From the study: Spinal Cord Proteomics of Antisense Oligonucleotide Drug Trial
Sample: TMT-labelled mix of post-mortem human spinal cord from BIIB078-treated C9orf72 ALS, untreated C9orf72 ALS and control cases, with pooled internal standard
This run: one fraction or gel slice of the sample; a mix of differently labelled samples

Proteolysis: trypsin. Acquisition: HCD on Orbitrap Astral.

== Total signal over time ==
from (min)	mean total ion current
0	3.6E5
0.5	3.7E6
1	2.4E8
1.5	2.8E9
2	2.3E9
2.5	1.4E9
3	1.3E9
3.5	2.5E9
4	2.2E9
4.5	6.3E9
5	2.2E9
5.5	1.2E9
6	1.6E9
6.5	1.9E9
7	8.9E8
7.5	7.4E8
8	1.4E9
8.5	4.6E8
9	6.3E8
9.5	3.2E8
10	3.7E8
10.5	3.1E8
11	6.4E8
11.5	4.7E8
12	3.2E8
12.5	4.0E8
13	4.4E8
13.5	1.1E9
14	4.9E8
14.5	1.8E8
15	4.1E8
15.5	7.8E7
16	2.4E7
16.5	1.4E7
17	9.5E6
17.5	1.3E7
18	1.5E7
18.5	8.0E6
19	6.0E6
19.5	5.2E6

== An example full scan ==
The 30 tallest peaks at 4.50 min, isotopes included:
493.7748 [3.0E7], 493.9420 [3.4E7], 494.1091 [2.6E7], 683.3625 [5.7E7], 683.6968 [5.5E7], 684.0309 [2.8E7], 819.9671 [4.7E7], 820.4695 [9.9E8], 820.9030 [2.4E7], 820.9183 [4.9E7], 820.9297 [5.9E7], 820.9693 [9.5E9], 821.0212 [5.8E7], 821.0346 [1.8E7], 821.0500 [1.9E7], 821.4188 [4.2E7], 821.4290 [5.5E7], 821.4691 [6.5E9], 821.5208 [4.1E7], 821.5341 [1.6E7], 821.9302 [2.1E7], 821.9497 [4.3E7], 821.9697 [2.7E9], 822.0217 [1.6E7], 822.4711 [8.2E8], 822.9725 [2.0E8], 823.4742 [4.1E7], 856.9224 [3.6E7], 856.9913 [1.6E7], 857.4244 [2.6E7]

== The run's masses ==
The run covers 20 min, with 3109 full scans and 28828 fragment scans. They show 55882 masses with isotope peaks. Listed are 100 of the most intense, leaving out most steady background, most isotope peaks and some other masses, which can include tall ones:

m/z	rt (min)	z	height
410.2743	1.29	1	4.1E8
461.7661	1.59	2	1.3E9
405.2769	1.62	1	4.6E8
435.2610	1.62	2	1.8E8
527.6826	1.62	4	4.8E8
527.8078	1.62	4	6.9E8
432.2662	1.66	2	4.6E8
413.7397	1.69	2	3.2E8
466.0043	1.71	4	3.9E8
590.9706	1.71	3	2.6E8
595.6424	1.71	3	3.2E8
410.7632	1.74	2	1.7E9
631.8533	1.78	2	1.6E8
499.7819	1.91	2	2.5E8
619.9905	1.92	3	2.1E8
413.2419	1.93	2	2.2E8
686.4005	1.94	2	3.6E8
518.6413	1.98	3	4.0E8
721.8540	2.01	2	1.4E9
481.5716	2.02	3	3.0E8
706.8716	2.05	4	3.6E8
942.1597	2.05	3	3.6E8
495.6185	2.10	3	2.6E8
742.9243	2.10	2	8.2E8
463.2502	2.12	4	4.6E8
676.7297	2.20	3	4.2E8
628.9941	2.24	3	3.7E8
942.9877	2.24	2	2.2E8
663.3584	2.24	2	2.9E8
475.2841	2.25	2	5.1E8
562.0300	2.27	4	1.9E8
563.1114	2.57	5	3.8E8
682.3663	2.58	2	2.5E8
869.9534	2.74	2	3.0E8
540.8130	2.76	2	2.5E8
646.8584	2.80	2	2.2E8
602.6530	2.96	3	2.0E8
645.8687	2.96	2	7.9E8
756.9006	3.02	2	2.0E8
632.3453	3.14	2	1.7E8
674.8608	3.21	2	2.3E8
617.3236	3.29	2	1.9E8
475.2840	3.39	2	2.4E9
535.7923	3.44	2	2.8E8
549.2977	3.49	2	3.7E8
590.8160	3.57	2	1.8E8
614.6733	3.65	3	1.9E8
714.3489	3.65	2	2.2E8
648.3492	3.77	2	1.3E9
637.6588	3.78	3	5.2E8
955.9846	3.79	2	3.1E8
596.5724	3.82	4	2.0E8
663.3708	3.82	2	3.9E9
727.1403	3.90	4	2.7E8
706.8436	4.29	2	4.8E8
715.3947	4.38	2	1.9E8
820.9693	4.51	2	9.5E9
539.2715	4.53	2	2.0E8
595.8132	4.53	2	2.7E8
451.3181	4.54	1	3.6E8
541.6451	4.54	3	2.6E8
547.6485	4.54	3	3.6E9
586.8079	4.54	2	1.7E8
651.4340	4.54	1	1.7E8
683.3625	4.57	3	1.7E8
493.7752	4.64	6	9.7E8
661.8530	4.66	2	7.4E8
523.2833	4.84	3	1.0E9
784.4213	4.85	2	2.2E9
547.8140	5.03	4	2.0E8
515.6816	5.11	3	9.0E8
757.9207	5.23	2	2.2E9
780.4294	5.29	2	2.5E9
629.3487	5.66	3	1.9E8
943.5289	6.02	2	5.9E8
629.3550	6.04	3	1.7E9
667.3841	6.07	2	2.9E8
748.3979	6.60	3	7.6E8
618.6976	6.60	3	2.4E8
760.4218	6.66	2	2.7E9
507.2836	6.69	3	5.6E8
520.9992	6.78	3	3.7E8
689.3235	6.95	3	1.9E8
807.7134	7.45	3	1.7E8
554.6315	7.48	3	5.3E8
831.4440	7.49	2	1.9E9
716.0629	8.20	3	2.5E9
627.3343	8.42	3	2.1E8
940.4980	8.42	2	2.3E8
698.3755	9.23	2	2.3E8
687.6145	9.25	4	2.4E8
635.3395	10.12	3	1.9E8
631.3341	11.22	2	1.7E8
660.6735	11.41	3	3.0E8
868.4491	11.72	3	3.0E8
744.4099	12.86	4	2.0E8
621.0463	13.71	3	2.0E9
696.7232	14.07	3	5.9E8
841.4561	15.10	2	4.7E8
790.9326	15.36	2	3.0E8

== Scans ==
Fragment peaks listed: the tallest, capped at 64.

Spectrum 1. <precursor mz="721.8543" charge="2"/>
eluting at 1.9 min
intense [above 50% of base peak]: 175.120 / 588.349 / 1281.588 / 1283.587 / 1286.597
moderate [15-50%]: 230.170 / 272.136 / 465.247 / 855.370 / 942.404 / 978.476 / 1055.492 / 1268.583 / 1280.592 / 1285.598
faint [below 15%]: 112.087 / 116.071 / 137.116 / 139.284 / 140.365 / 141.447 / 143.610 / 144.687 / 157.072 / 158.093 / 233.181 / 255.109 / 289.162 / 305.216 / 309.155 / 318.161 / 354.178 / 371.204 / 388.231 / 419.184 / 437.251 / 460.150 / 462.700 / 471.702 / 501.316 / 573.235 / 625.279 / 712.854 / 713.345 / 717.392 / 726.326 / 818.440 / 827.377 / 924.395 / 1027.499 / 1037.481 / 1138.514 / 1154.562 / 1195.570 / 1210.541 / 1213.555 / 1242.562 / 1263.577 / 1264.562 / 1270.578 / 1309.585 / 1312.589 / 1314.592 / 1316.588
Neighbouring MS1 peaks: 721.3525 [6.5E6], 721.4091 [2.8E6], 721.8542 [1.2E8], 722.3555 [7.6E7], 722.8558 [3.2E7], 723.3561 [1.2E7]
Ion assignments:
175.12 → y1 +R
289.16 → y2 +N
388.23 → y3 +V
501.32 → y4 +L
588.35 → y5 +S
717.39 → y6 +E
818.44 → y7 +T
978.48 → y8 +C[Carbamidomethyl]
465.25 → b1 +[TMTpro]-C[Carbamidomethyl]
625.28 → b2 +C[Carbamidomethyl]
726.33 → b3 +T
855.37 → b4 +E
942.40 → b5 +S
1055.49 → b6 +L
1154.56 → b7 +V
158.09 → y1-NH3
272.14 → y2-NH3
371.20 → y3-NH3
924.40 → b5-H2O
1037.48 → b6-H2O
437.25 → a1
827.38 → a4
712.85 → parent-H2O 2+
713.35 → parent-NH3 2+
112.09 → imm R-NH3
305.22 → whole tag
Match: [TMTpro]-C[Carbamidomethyl]C[Carbamidomethyl]TESLVNR
How sure: 99%

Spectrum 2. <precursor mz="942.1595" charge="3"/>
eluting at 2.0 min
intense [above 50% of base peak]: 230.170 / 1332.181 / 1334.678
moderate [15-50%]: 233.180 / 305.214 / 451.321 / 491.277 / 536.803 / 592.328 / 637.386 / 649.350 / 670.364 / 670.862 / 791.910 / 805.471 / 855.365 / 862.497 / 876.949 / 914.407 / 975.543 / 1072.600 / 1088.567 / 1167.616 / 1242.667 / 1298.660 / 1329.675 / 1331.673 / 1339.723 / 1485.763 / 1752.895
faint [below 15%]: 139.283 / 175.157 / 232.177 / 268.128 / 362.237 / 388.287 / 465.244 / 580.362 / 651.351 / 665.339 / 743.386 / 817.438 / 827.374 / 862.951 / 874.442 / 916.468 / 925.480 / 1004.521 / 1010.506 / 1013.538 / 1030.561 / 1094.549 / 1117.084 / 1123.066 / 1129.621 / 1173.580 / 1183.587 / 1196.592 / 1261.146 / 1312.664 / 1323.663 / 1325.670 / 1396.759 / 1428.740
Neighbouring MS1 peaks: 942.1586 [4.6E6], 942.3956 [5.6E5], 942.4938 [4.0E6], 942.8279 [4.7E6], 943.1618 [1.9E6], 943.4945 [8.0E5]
Ion assignments:
451.32 → y1 +K[TMTpro]
580.36 → y2 +E
637.39 → y3 +G
805.47 → y5 +PA
862.50 → y6 +G
975.54 → y7 +P[Oxidation]
1072.60 → y8 +P
536.80 → y8 2+
1129.62 → y9 +G
1242.67 → y10 +P[Oxidation]
1339.72 → y11 +P
670.36 → y11 2+
1396.76 → y12 +G
1004.52 → y18 2+
1088.57 → y20 2+ +PA
1117.08 → y21 2+ +G
1167.62 → y22 2+ +T
362.24 → b1 +[TMTpro]-G
491.28 → b2 +E
592.33 → b3 +T
649.35 → b4 +G
817.44 → b6 +PA
1030.56 → b8 +GR
1329.68 → b11 +P[Oxidation]GE
665.34 → b11 2+
1428.74 → b12 +V
1485.76 → b13 +G
743.39 → b13 2+
791.91 → b14 2+ +P
1752.90 → b16 +P[Oxidation]G
876.95 → b16 2+
925.48 → b17 2+ +P
1010.51 → b19 2+ +P[Oxidation]G
1094.55 → b21 2+ +PA
1123.07 → b22 2+ +G
1013.54 → b8-NH3
1312.66 → b11-NH3
916.47 → b17-H2O 2+
268.13 → internal-GPP[Oxidation]
305.21 → whole tag
670.86 → y11 2+ isotope
Match: [TMTpro]-GETGPAGRP[Oxidation]GEVGPP[Oxidation]GPP[Oxidation]GPAGEK[TMTpro]
How sure: 70%

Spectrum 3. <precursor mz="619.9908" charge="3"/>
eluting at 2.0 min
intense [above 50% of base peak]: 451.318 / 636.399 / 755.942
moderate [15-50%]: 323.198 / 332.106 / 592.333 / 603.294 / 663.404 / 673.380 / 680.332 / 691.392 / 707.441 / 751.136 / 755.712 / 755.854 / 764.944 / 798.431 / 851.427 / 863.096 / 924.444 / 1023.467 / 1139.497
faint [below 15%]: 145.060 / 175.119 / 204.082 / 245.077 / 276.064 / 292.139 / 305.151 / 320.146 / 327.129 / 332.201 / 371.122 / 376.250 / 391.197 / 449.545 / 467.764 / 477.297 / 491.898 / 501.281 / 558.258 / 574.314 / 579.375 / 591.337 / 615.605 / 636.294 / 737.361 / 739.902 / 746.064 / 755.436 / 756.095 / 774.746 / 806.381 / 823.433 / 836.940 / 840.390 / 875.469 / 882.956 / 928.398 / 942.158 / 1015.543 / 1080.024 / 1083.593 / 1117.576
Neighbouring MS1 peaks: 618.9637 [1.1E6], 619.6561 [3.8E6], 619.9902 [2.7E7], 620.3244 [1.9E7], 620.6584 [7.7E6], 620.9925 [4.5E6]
Ion assignments:
451.32 → y1 +K[TMTpro]
579.38 → y2 +Q
636.40 → y3 +G
707.44 → y4 +A
376.25 → b1 +[TMTpro]-A
592.33 → b3 +ES
691.39 → b4 +V
851.43 → b5 +C[Carbamidomethyl]
1023.47 → b7 +DG
574.31 → b3-H2O
673.38 → b4-H2O
477.30 → a2
823.43 → a5
Match: [TMTpro]-AESVC[Carbamidomethyl]DGQAGQK[TMTpro]
How sure: 99%

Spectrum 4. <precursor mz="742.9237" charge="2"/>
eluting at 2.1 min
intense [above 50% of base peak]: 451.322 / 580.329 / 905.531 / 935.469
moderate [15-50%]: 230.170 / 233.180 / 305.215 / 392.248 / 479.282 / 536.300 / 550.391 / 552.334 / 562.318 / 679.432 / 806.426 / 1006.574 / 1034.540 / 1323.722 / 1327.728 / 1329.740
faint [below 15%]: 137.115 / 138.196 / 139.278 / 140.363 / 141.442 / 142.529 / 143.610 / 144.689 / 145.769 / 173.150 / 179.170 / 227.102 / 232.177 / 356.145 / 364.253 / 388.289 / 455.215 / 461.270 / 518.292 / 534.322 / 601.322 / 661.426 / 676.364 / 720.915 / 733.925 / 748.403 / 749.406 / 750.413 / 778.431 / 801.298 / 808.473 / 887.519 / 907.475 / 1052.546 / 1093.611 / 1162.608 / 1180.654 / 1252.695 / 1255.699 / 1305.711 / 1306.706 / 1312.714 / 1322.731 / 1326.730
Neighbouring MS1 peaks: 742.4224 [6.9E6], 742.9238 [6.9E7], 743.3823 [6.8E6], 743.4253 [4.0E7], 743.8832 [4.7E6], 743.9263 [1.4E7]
Ion assignments:
451.32 → y1 +K[TMTpro]
550.39 → y2 +V
679.43 → y3 +E
808.47 → y4 +E
905.53 → y5 +P
1006.57 → y6 +T
1093.61 → y7 +S
392.25 → b1 +[TMTpro]-S
479.28 → b2 +S
580.33 → b3 +T
806.43 → b5 +PE
935.47 → b6 +E
1034.54 → b7 +V
661.43 → y3-H2O
887.52 → y5-H2O
461.27 → b2-H2O
562.32 → b3-H2O
364.25 → a1
552.33 → a3
778.43 → a5
907.48 → a6
733.93 → parent-H2O 2+
227.10 → internal-PE
356.15 → internal-PEE
455.22 → internal-PEEV
305.22 → whole tag
Match: [TMTpro]-SSTPEEVK[TMTpro]
How sure: 99%

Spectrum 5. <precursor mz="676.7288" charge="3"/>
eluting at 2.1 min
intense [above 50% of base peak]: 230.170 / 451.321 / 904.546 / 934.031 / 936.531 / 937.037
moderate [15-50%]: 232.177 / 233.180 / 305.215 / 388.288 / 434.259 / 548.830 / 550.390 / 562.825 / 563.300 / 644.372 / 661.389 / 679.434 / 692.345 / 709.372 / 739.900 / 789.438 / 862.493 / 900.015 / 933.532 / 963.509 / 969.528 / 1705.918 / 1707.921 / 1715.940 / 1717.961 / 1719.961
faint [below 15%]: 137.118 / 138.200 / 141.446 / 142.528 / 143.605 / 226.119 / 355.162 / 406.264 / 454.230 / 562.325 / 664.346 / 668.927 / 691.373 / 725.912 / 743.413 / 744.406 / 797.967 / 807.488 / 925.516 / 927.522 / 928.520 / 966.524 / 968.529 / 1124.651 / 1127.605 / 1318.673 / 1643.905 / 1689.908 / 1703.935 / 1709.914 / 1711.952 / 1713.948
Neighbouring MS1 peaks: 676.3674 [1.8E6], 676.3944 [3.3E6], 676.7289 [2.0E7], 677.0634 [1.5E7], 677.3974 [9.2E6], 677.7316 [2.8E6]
Ion assignments:
451.32 → y1 +K[TMTpro]
550.39 → y2 +V
679.43 → y3 +E
807.49 → y4 +Q
904.55 → y5 +P
668.93 → y6 2+ +K[TMTpro]
797.97 → y8 2+ +EE
434.26 → b1 +[TMTpro]-E
563.30 → b2 +E
692.35 → b3 +E
1124.65 → b4 +K[TMTpro]
562.83 → b4 2+
739.90 → b7 2+ +PQE
789.44 → b8 2+ +V
406.26 → a1
664.35 → a3
355.16 → internal-PQE
454.23 → internal-PQEV
305.22 → whole tag
Match: [TMTpro]-EEEK[TMTpro]PQEVK[TMTpro]
How sure: 99%

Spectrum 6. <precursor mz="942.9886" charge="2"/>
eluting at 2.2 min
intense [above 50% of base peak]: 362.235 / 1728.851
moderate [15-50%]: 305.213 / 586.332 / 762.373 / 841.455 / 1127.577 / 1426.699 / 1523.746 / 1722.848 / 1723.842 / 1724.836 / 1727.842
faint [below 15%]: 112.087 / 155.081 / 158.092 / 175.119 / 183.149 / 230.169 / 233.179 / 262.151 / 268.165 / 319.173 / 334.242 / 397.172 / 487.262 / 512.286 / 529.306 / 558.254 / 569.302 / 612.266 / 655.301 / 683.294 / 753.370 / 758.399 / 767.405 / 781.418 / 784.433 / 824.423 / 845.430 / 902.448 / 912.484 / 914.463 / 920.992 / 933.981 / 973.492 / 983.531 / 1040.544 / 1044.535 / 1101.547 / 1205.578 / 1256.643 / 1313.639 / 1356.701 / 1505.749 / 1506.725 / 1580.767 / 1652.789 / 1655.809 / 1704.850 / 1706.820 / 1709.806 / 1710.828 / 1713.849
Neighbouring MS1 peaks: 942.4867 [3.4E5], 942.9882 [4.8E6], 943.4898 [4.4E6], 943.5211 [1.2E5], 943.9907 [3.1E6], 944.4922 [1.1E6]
Ion assignments:
175.12 → y1 +R
262.15 → y2 +S
319.17 → y3 +G
529.31 → y5 +PI
586.33 → y6 +G
784.43 → y8 +PT
841.46 → y9 +G
912.48 → y10 +A
983.53 → y11 +A
1040.54 → y12 +G
1127.58 → y13 +S
1256.64 → y14 +E
1313.64 → y15 +G
1426.70 → y16 +P[Oxidation]
1523.75 → y17 +P
762.37 → y17 2+
362.24 → b1 +[TMTpro]-G
758.40 → b5
845.43 → b6 +S
902.45 → b7 +G
973.49 → b8 +A
1044.54 → b9 +A
1101.55 → b10 +G
158.09 → y1-NH3
512.29 → y5-NH3
569.30 → y6-NH3
767.41 → y8-NH3
824.42 → y9-NH3
1505.75 → y17-H2O
1506.73 → y17-NH3
753.37 → y17-H2O 2+
334.24 → a1
933.98 → parent-H2O 2+
155.08 → internal-GP
268.17 → internal-GPI
397.17 → internal-PP[Oxidation]GE
112.09 → imm R-NH3
305.21 → whole tag
Match: [TMTpro]-GPP[Oxidation]GESGAAGPTGPIGSR
How sure: 90%

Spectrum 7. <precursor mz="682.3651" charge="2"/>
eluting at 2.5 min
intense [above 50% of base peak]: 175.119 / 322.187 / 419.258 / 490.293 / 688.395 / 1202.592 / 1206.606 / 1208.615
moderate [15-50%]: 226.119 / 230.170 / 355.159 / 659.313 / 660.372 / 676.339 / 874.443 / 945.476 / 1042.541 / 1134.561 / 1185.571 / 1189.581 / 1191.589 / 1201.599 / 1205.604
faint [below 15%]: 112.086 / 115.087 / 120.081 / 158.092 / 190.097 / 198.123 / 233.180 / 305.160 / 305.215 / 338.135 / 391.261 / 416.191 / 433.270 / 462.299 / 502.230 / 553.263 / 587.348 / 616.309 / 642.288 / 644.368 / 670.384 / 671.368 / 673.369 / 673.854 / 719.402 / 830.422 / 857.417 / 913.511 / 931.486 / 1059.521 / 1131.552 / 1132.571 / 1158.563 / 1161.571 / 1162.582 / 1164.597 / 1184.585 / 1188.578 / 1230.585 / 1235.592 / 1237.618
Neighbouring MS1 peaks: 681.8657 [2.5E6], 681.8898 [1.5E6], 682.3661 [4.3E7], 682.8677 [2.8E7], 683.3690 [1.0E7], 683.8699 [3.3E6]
Ion assignments:
175.12 → y1 +R
322.19 → y2 +F
676.34 → y5 +PQE
874.44 → y7 +PT
945.48 → y8 +A
419.26 → b1 +[TMTpro]-N
490.29 → b2 +A
587.35 → b3 +P
688.40 → b4 +T
913.51 → b6 +PQ
1042.54 → b7 +E
158.09 → y1-NH3
305.16 → y2-NH3
659.31 → y5-NH3
857.42 → y7-NH3
670.38 → b4-H2O
671.37 → b4-NH3
391.26 → a1
462.30 → a2
673.37 → parent-H2O 2+
673.85 → parent-NH3 2+
198.12 → internal-PQ-CO
226.12 → internal-PQ
355.16 → internal-PQE
502.23 → internal-PQEF
553.26 → internal-PTPQE
112.09 → imm R-NH3
120.08 → imm F
305.22 → whole tag
Match: [TMTpro]-NAPTPQEFR
How sure: 99%

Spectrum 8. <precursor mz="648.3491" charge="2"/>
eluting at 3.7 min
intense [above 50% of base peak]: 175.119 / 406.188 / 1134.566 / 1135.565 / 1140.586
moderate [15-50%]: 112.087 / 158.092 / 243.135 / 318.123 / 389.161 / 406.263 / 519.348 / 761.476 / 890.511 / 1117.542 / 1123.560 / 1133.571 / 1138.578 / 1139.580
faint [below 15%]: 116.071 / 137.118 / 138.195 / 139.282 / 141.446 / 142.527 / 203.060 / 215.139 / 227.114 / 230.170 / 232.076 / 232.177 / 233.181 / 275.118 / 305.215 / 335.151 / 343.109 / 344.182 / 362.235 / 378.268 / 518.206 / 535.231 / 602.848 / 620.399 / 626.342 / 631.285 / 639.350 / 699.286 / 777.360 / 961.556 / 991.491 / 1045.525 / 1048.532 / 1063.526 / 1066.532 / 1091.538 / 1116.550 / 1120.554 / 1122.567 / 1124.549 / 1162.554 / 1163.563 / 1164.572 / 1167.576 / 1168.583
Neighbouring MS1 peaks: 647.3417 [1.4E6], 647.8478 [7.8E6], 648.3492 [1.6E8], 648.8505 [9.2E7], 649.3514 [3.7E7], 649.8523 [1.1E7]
Ion assignments:
175.12 → y1 +R
335.15 → y2 +C[Carbamidomethyl]
406.19 → y3 +A
535.23 → y4 +E
777.36 → y6 +EI
406.26 → b1 +[TMTpro]-T
519.35 → b2 +L
761.48 → b4 +EI
890.51 → b5 +E
961.56 → b6 +A
158.09 → y1-NH3
318.12 → y2-NH3
389.16 → y3-NH3
518.21 → y4-NH3
631.29 → y5-NH3
378.27 → a1
620.40 → a3
639.35 → parent-H2O 2+
112.09 → imm R-NH3
305.22 → whole tag
Match: [TMTpro]-TLEIEAC[Carbamidomethyl]R
How sure: 99%

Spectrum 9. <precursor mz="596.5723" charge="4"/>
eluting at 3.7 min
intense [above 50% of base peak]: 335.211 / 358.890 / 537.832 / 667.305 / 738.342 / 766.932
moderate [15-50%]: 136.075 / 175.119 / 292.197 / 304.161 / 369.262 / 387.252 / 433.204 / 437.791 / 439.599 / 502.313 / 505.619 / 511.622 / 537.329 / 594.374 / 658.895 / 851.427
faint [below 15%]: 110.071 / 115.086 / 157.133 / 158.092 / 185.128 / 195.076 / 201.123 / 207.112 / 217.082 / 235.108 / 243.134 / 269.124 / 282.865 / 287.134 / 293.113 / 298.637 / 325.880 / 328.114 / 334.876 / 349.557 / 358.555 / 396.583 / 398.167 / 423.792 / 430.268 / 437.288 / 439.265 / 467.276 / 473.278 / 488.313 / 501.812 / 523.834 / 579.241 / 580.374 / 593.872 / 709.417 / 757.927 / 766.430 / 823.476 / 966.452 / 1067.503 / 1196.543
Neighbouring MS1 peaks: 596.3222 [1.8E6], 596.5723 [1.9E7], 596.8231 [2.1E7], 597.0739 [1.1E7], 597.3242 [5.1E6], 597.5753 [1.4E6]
Ion assignments:
175.12 → y1 +R
304.16 → y2 +E
433.20 → y3 +E
298.64 → y4 2+ +Y
667.31 → y5 +A
738.34 → y6 +A
851.43 → y7 +I
966.45 → y8 +D
1067.50 → y9 +T
1196.54 → y10 +E
369.26 → b1 2+ +[TMTpro]-K[TMTpro]
437.79 → b2 2+ +H
292.20 → b2 3+
502.31 → b3 2+ +E
335.21 → b3 3+
537.83 → b4 2+ +A
358.89 → b4 3+
594.37 → b5 2+ +I
396.58 → b5 3+
658.90 → b6 2+ +E
439.60 → b6 3+
709.42 → b7 2+ +T
473.28 → b7 3+
766.93 → b8 2+ +D
511.62 → b8 3+
823.48 → b9 2+ +I
158.09 → y1-NH3
287.13 → y2-NH3
579.24 → y4-NH3
757.93 → b8-H2O 2+
157.13 → internal-AI-CO
185.13 → internal-AI
207.11 → internal-AY-CO
217.08 → internal-TD
235.11 → internal-AY
243.13 → internal-IE
293.11 → internal-YE
110.07 → imm H
136.08 → imm Y
Match: [TMTpro]-K[TMTpro]HEAIETDIAAYEER
How sure: 99%

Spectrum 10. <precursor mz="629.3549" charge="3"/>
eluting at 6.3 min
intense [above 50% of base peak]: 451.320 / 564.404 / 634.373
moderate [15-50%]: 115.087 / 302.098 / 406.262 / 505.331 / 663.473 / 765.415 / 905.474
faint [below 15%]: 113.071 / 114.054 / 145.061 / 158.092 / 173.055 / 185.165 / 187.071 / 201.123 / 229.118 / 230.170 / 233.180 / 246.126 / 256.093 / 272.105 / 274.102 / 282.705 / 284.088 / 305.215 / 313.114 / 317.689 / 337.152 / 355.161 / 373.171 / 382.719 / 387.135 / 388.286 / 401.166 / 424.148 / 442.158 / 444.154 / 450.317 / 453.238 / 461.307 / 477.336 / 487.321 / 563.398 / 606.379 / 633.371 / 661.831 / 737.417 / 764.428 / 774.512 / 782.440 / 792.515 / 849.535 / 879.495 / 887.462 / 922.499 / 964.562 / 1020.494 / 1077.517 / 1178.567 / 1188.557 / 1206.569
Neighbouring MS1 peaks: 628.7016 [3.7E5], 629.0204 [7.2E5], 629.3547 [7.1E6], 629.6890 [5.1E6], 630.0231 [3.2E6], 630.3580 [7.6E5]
Ion assignments:
451.32 → y1 +K[TMTpro]
564.40 → y2 +I
282.71 → y2 2+
663.47 → y3 +V
792.52 → y4 +E
849.54 → y5 +G
964.56 → y6 +D
406.26 → b1 +[TMTpro]-T
505.33 → b2 +V
634.37 → b3 +E
765.42 → b4 +M
922.50 → b5 +R[Deamidated]
661.83 → b9 2+
774.51 → y4-H2O
487.32 → b2-H2O
905.47 → b5-NH3
453.24 → b5-NH3 2+
1020.49 → b6-NH3
1077.52 → b7-NH3
1206.57 → b8-NH3
477.34 → a2
606.38 → a3
737.42 → a4
145.06 → internal-DG-CO
173.06 → internal-DG
187.07 → internal-GE
201.12 → internal-VE-CO
229.12 → internal-VE
284.09 → internal-DGE-H2O
302.10 → internal-DGE
401.17 → internal-DGEV
305.22 → whole tag
Match: [TMTpro]-TVEMR[Deamidated]DGEVIK[TMTpro]
How sure: 90%

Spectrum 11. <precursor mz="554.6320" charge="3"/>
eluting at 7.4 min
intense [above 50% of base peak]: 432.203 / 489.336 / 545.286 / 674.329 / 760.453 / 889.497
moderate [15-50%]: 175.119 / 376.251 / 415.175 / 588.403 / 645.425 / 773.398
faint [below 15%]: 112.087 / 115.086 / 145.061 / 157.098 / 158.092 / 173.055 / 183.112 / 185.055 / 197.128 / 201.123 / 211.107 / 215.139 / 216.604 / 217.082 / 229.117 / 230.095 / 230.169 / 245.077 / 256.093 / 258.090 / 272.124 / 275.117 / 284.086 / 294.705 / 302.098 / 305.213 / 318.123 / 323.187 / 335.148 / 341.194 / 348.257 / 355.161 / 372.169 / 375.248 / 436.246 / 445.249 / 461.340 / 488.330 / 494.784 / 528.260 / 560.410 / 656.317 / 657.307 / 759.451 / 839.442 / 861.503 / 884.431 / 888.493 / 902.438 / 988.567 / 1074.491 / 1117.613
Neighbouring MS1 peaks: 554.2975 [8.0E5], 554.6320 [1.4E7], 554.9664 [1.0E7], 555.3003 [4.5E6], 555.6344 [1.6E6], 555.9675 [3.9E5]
Ion assignments:
175.12 → y1 +R
335.15 → y2 +C[Carbamidomethyl]
432.20 → y3 +P
216.60 → y3 2+
545.29 → y4 +L
674.33 → y5 +E
773.40 → y6 +V
902.44 → y7 +E
1074.49 → y9 +GD
376.25 → b1 +[TMTpro]-A
489.34 → b2 +L
588.40 → b3 +V
645.43 → b4 +G
760.45 → b5 +D
889.50 → b6 +E
988.57 → b7 +V
1117.61 → b8 +E
158.09 → y1-NH3
318.12 → y2-NH3
415.18 → y3-NH3
528.26 → y4-NH3
656.32 → y5-H2O
657.31 → y5-NH3
884.43 → y7-H2O
348.26 → a1
461.34 → a2
560.41 → a3
861.50 → a6
145.06 → internal-GD-CO
157.10 → internal-VG
173.06 → internal-GD
201.12 → internal-EV-CO
211.11 → internal-EV-H2O
217.08 → internal-DE-CO
229.12 → internal-EV
230.10 → internal-PC[Carbamidomethyl]-CO
245.08 → internal-DE
258.09 → internal-PC[Carbamidomethyl]
272.12 → internal-VGD
284.09 → internal-GDE-H2O
302.10 → internal-GDE
112.09 → imm R-NH3
305.21 → whole tag
Match: [TMTpro]-ALVGDEVELPC[Carbamidomethyl]R
How sure: 99%

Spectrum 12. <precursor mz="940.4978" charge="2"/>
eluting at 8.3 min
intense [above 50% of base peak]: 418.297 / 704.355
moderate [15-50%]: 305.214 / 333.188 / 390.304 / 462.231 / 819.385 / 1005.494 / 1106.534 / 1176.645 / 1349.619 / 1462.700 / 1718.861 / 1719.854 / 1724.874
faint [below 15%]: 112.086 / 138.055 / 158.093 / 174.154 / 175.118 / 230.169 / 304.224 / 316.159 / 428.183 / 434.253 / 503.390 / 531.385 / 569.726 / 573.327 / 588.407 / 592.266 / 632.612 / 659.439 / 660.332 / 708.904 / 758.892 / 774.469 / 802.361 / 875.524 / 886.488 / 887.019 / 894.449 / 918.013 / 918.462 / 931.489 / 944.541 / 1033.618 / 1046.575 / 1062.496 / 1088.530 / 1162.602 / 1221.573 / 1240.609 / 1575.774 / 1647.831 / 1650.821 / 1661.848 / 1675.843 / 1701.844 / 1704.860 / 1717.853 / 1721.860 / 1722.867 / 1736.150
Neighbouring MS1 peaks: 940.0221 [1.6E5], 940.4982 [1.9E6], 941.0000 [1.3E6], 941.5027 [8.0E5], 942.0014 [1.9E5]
Ion assignments:
175.12 → y1 +R
333.19 → y3 +TG
462.23 → y4 +E
704.36 → y6 +LE
819.39 → y7 +D
918.46 → y8 +V
1005.49 → y9 +S
1106.53 → y10 +T
1221.57 → y11 +D
1349.62 → y13 +GA
1462.70 → y14 +L
418.30 → b1 +[TMTpro]-I
531.39 → b2 +L
588.41 → b3 +G
659.44 → b4 +A
774.47 → b5 +D
875.52 → b6 +T
1176.65 → b9 +SVD
158.09 → y1-NH3
316.16 → y3-NH3
802.36 → y7-NH3
1088.53 → y10-H2O
944.54 → b7-H2O
390.30 → a1
503.39 → a2
931.49 → parent-H2O 2+
112.09 → imm R-NH3
305.21 → whole tag
Match: [TMTpro]-ILGADTSVDLEETGR
How sure: 99%

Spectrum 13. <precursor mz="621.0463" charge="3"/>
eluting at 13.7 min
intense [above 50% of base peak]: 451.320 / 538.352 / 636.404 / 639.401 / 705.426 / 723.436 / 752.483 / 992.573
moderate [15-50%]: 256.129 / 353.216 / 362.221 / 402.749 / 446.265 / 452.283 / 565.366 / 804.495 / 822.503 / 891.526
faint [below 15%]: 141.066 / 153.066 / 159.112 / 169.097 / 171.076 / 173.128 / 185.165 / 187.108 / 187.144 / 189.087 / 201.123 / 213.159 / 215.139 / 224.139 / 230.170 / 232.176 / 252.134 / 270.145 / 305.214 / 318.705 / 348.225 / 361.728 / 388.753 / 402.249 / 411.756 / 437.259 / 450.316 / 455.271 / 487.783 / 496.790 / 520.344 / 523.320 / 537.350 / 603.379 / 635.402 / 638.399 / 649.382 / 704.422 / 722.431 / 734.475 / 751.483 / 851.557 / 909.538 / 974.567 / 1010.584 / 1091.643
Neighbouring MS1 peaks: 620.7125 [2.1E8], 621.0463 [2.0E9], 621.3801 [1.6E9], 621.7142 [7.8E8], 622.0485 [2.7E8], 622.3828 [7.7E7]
Ion assignments:
451.32 → y1 +K[TMTpro]
538.35 → y2 +S
639.40 → y3 +T
752.48 → y4 +L
851.56 → y5 +V
705.43 → y11 2+
452.28 → b1 +[TMTpro]-F
565.37 → b2 +L
636.40 → b3 +A
723.44 → b4 +S
822.50 → b5 +V
909.54 → b6 +S
1010.58 → b7 +T
520.34 → y2-H2O
734.48 → y4-H2O
804.50 → b5-H2O
891.53 → b6-H2O
992.57 → b7-H2O
1091.64 → b8-H2O
159.11 → internal-SV-CO
169.10 → internal-SV-H2O
171.08 → internal-ST-H2O
173.13 → internal-TV-CO
185.17 → internal-VL-CO
187.11 → internal-SV
187.14 → internal-LT-CO
189.09 → internal-ST
201.12 → internal-TV
213.16 → internal-VL
215.14 → internal-LT
305.21 → whole tag
Match: [TMTpro]-FLASVSTVLTSK[TMTpro]
How sure: 99%

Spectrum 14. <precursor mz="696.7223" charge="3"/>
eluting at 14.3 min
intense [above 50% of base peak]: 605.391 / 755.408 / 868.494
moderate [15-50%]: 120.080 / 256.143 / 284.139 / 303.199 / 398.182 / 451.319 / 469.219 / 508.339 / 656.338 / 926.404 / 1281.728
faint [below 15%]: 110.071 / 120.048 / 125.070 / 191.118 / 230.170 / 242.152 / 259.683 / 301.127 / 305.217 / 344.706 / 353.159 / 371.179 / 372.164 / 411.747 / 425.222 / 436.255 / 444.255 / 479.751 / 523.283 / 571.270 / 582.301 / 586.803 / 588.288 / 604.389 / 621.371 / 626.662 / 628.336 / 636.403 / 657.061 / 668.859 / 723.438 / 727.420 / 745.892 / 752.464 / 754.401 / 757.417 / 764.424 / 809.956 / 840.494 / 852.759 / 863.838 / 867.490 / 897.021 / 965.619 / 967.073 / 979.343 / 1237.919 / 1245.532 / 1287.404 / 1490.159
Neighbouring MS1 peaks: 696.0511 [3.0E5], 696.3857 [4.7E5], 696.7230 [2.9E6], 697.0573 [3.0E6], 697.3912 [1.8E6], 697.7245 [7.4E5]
Ion assignments:
451.32 → y1 +K[TMTpro]
508.34 → y2 +G
605.39 → y3 +P
303.20 → y3 2+
752.46 → y4 +F
436.26 → b1 +[TMTpro]-M
656.34 → b3 +YG
755.41 → b4 +V
868.49 → b5 +L
628.34 → a3
840.49 → a5
256.14 → internal-PW-CO
284.14 → internal-PW
301.13 → internal-WN
372.16 → internal-WNA
398.18 → internal-PWN
469.22 → internal-PWNA
120.08 → imm F
Match: [TMTpro]-MYGVLPWNAFPGK[TMTpro]
How sure: 99%

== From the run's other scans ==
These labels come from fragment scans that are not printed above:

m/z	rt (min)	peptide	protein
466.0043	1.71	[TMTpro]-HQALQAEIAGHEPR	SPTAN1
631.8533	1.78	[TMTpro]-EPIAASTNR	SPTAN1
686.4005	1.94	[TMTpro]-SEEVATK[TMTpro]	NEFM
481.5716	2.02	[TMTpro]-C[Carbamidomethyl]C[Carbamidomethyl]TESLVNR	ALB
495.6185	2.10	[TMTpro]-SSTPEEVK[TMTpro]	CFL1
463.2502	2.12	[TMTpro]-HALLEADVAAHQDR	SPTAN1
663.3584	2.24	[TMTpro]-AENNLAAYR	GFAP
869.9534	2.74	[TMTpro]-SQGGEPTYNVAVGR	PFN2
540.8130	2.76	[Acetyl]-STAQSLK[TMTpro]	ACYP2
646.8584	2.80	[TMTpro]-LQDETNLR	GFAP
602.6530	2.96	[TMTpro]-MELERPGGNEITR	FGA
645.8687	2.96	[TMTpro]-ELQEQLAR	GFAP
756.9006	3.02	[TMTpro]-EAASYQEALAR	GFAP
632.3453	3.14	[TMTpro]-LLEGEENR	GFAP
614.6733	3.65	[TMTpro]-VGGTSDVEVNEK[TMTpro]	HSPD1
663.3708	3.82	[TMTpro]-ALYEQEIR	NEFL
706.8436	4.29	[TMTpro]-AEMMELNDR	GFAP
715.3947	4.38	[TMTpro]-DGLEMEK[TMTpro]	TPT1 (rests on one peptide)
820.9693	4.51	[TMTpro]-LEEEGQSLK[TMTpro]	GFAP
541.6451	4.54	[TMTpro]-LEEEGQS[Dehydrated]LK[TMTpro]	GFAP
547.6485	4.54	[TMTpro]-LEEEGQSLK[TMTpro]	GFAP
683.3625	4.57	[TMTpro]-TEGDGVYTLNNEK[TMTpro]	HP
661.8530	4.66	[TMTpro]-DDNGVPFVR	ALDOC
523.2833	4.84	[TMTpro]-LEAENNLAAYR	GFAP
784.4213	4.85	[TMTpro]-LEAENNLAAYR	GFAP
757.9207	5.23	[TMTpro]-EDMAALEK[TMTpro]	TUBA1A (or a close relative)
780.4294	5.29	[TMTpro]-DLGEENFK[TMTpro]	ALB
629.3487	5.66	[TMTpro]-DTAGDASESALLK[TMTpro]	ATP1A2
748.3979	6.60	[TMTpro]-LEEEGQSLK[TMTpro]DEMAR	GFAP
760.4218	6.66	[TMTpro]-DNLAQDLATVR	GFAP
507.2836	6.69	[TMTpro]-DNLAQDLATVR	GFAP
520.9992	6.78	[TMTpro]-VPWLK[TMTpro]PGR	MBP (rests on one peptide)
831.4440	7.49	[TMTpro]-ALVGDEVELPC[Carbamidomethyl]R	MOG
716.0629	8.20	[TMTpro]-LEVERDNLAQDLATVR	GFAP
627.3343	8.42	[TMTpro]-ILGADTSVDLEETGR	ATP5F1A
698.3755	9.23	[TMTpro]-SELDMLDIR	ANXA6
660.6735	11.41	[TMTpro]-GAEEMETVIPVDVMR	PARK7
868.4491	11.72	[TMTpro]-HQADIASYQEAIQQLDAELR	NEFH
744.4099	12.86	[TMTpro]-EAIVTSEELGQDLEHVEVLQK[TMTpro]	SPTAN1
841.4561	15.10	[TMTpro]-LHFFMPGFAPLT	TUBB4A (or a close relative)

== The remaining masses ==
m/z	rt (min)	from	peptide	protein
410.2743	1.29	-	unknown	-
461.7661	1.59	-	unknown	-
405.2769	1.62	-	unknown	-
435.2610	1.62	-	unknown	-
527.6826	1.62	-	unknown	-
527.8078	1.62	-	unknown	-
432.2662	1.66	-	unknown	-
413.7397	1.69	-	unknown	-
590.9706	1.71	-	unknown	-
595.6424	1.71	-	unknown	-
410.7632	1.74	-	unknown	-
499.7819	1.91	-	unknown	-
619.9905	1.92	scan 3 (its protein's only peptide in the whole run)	[TMTpro]-AESVC[Carbamidomethyl]DGQAGQK[TMTpro]	BCAS1 (rests on one peptide)
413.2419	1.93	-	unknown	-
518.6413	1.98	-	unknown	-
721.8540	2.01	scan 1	[TMTpro]-C[Carbamidomethyl]C[Carbamidomethyl]TESLVNR	ALB
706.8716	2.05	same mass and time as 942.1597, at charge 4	[TMTpro]-GETGPAGRP[Oxidation]GEVGPP[Oxidation]GPP[Oxidation]GPAGEK[TMTpro] (uncertain)	COL1A1, if the peptide is right
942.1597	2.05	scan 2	[TMTpro]-GETGPAGRP[Oxidation]GEVGPP[Oxidation]GPP[Oxidation]GPAGEK[TMTpro] (uncertain)	COL1A1, if the peptide is right
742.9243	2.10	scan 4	[TMTpro]-SSTPEEVK[TMTpro]	CFL1
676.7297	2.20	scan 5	[TMTpro]-EEEK[TMTpro]PQEVK[TMTpro]	NEFH
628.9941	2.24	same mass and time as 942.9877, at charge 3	[TMTpro]-GPP[Oxidation]GESGAAGPTGPIGSR	COL1A2
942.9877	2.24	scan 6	[TMTpro]-GPP[Oxidation]GESGAAGPTGPIGSR	COL1A2
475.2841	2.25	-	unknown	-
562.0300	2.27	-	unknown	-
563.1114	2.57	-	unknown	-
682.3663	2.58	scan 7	[TMTpro]-NAPTPQEFR	NCAM1
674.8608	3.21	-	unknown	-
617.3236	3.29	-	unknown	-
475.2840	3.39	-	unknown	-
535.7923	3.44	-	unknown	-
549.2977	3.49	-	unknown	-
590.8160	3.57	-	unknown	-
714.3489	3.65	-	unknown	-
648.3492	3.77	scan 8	[TMTpro]-TLEIEAC[Carbamidomethyl]R	NEFL
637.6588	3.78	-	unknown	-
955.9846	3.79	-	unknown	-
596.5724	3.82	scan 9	[TMTpro]-K[TMTpro]HEAIETDIAAYEER	SPTBN1
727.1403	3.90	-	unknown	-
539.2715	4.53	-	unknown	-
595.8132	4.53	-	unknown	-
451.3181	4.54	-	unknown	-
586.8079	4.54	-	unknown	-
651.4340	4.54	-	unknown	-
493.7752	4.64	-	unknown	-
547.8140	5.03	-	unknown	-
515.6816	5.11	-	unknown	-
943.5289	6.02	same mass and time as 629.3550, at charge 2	[TMTpro]-TVEMR[Deamidated]DGEVIK[TMTpro]	GFAP
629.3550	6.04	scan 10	[TMTpro]-TVEMR[Deamidated]DGEVIK[TMTpro]	GFAP
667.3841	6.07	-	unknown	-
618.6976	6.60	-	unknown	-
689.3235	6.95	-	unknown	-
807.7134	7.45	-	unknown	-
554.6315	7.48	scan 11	[TMTpro]-ALVGDEVELPC[Carbamidomethyl]R	MOG
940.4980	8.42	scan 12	[TMTpro]-ILGADTSVDLEETGR	ATP5F1A
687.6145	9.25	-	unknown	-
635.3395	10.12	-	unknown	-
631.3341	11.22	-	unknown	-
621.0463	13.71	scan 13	[TMTpro]-FLASVSTVLTSK[TMTpro]	HBA1 (or a close relative)
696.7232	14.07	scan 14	[TMTpro]-MYGVLPWNAFPGK[TMTpro]	PLP1
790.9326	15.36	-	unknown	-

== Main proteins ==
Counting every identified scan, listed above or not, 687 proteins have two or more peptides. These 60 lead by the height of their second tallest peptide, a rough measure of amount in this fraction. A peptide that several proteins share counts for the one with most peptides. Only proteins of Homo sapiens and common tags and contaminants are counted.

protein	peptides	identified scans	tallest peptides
Glial fibrillary acidic protein (GFAP, P14136)	53	136	9.5E9 2.7E9 2.5E9
Albumin (ALB, P02768)	22	36	2.5E9 1.4E9 2.3E7
Neurofilament light polypeptide (NEFL, P07196)	15	22	3.9E9 1.3E9 4.9E7
Spectrin alpha chain, non-erythrocytic 1 (SPTAN1, Q13813)	33	48	4.6E8 3.9E8 2.0E8
Hemoglobin subunit alpha (HBA1, P69905)	8	31	2.0E9 3.7E8 1.4E8
Neurofilament heavy polypeptide (NEFH, P12036)	12	23	4.2E8 3.0E8 5.5E7
Spectrin beta chain, non-erythrocytic 1 (SPTBN1, Q01082)	21	29	3.0E8 2.0E8 1.2E8
Haptoglobin (HP, P00738)	3	7	1.7E8 1.6E8 6.4E7
Cofilin-1 (CFL1, P23528)	7	9	8.2E8 1.0E8 5.5E7
Transgelin (TAGLN, Q01995)	8	10	3.7E8 9.8E7 2.8E6
Plectin (PLEC, Q15149)	31	52	1.1E8 9.0E7 7.5E7
Septin-7 (SEPTIN7, Q16181)	4	9	8.0E7 6.2E7 1.2E6
Myelin proteolipid protein (PLP1, P60201)	11	41	5.9E8 5.3E7 3.8E6
Fibrillin-1 (FBN1, P35555)	9	13	4.9E7 4.8E7 6.8E6
Hemoglobin subunit beta (HBB, P68871)	13	20	1.1E8 4.7E7 3.7E7
Aconitate hydratase, mitochondrial (ACO2, Q99798)	6	10	1.1E8 4.5E7 4.5E6
Actin, cytoplasmic 2 (ACTG1, P63261)	12	17	1.1E8 4.4E7 2.4E7
Collagen alpha-2(I) chain (COL1A2, P08123)	8	10	3.7E8 4.3E7 5.4E6
Tubulin-folding cofactor B (TBCB, Q99426)	3	3	5.5E7 3.8E7 4.5E5
Neuroblast differentiation-associated protein AHNAK (AHNAK, Q09666)	18	25	5.5E7 3.5E7 3.5E7
Collagen alpha-3(VI) chain (COL6A3, P12111)	11	17	6.6E7 3.2E7 8.3E6
Fructose-bisphosphate aldolase C (ALDOC, P09972)	10	13	7.4E8 2.9E7 1.2E7
Septin-4 (SEPTIN4, O43236)	4	5	2.8E7 2.8E7 3.2E5
Collagen alpha-1(I) chain (COL1A1, P02452)	6	11	3.6E8 2.6E7 9.2E6
Guanine nucleotide-binding protein G(i) subunit alpha-1 (GNAI1, P63096)	2	3	8.7E7 2.6E7
Sodium/potassium-transporting ATPase subunit alpha-2 (ATP1A2, P50993)	9	13	1.9E8 2.5E7 2.8E6
Annexin A5 (ANXA5, P08758)	7	10	8.1E7 2.5E7 1.4E6
Protein kinase C and casein kinase substrate in neurons protein 1 (PACSIN1, Q9BY11)	2	4	4.2E7 2.5E7
Clathrin heavy chain 1 (CLTC, Q00610)	11	14	3.0E7 2.4E7 4.8E6
Elongation factor 2 (EEF2, P13639)	4	7	4.0E7 2.4E7 5.2E6
Alpha-enolase (ENO1, P06733)	5	8	8.3E8 2.3E7 3.3E6
Synapsin-1 (SYN1, P17600)	4	5	3.0E7 2.3E7 1.7E6
Vitamin D-binding protein (GC, P02774)	3	4	2.9E7 2.3E7 1.3E6
Methanethiol oxidase (SELENBP1, Q13228)	8	14	8.7E7 2.2E7 1.4E7
Creatine kinase B-type (CKB, P12277)	6	10	5.3E7 2.2E7 6.4E6
Synaptosomal-associated protein 25 (SNAP25, P60880)	5	11	2.3E7 2.1E7 8.1E6
Neuromodulin (GAP43, P17677)	4	9	5.1E7 2.1E7 1.1E7
Fructose-bisphosphate aldolase A (ALDOA, P04075)	6	8	5.4E7 2.1E7 2.9E6
Gelsolin (GSN, P06396)	8	10	3.1E7 2.0E7 9.9E6
Annexin A2 (ANXA2, P07355) (or a close relative)	6	6	2.9E7 2.0E7 1.2E6
Tubulin polymerization-promoting protein family member 3 (TPPP3, Q9BW30)	4	6	4.1E7 2.0E7 6.8E6
Microtubule-associated protein 1B (MAP1B, P46821)	14	19	1.6E8 1.8E7 6.4E6
Trifunctional enzyme subunit alpha, mitochondrial (HADHA, P40939)	2	3	8.1E7 1.8E7
Filamin-A (FLNA, P21333)	7	10	2.3E7 1.7E7 4.4E6
Synemin (SYNM, O15061)	6	9	1.7E7 1.7E7 6.7E6
Gamma-glutamylcyclotransferase (GGCT, O75223)	2	5	2.4E7 1.7E7
Vimentin (VIM, P08670)	14	23	2.3E7 1.5E7 1.3E7
Myristoylated alanine-rich C-kinase substrate (MARCKS, P29966)	7	13	1.2E8 1.5E7 8.6E6
2',3'-cyclic-nucleotide 3'-phosphodiesterase (CNP, P09543)	9	12	4.2E7 1.5E7 1.2E7
Myelin P2 protein (PMP2, P02689)	7	10	4.7E7 1.5E7 1.2E7
Alpha-actinin-4 (ACTN4, O43707)	3	4	2.8E7 1.5E7 2.8E6
Neurofilament medium polypeptide (NEFM, P07197)	23	33	3.6E8 1.4E7 1.3E7
Tubulin beta-4A chain (TUBB4A, P04350)	15	26	4.7E8 1.4E7 1.1E7
Pyruvate kinase PKM (PKM, P14618)	13	18	2.0E7 1.4E7 7.1E6
Protein disulfide-isomerase (P4HB, P07237)	3	6	4.9E7 1.4E7 9.3E6
Filamin-C (FLNC, Q14315)	13	16	4.8E7 1.3E7 1.1E7
Microtubule-associated protein 1A (MAP1A, P78559)	7	12	1.3E7 1.3E7 4.7E6
Profilin-1 (PFN1, P07737)	3	7	3.5E7 1.3E7 1.0E7
Cytosol aminopeptidase (LAP3, P28838)	5	6	4.3E7 1.3E7 3.4E6
Complement C4-A (C4A, P0C0L4) (or a close relative)	3	6	3.5E7 1.3E7 4.3E6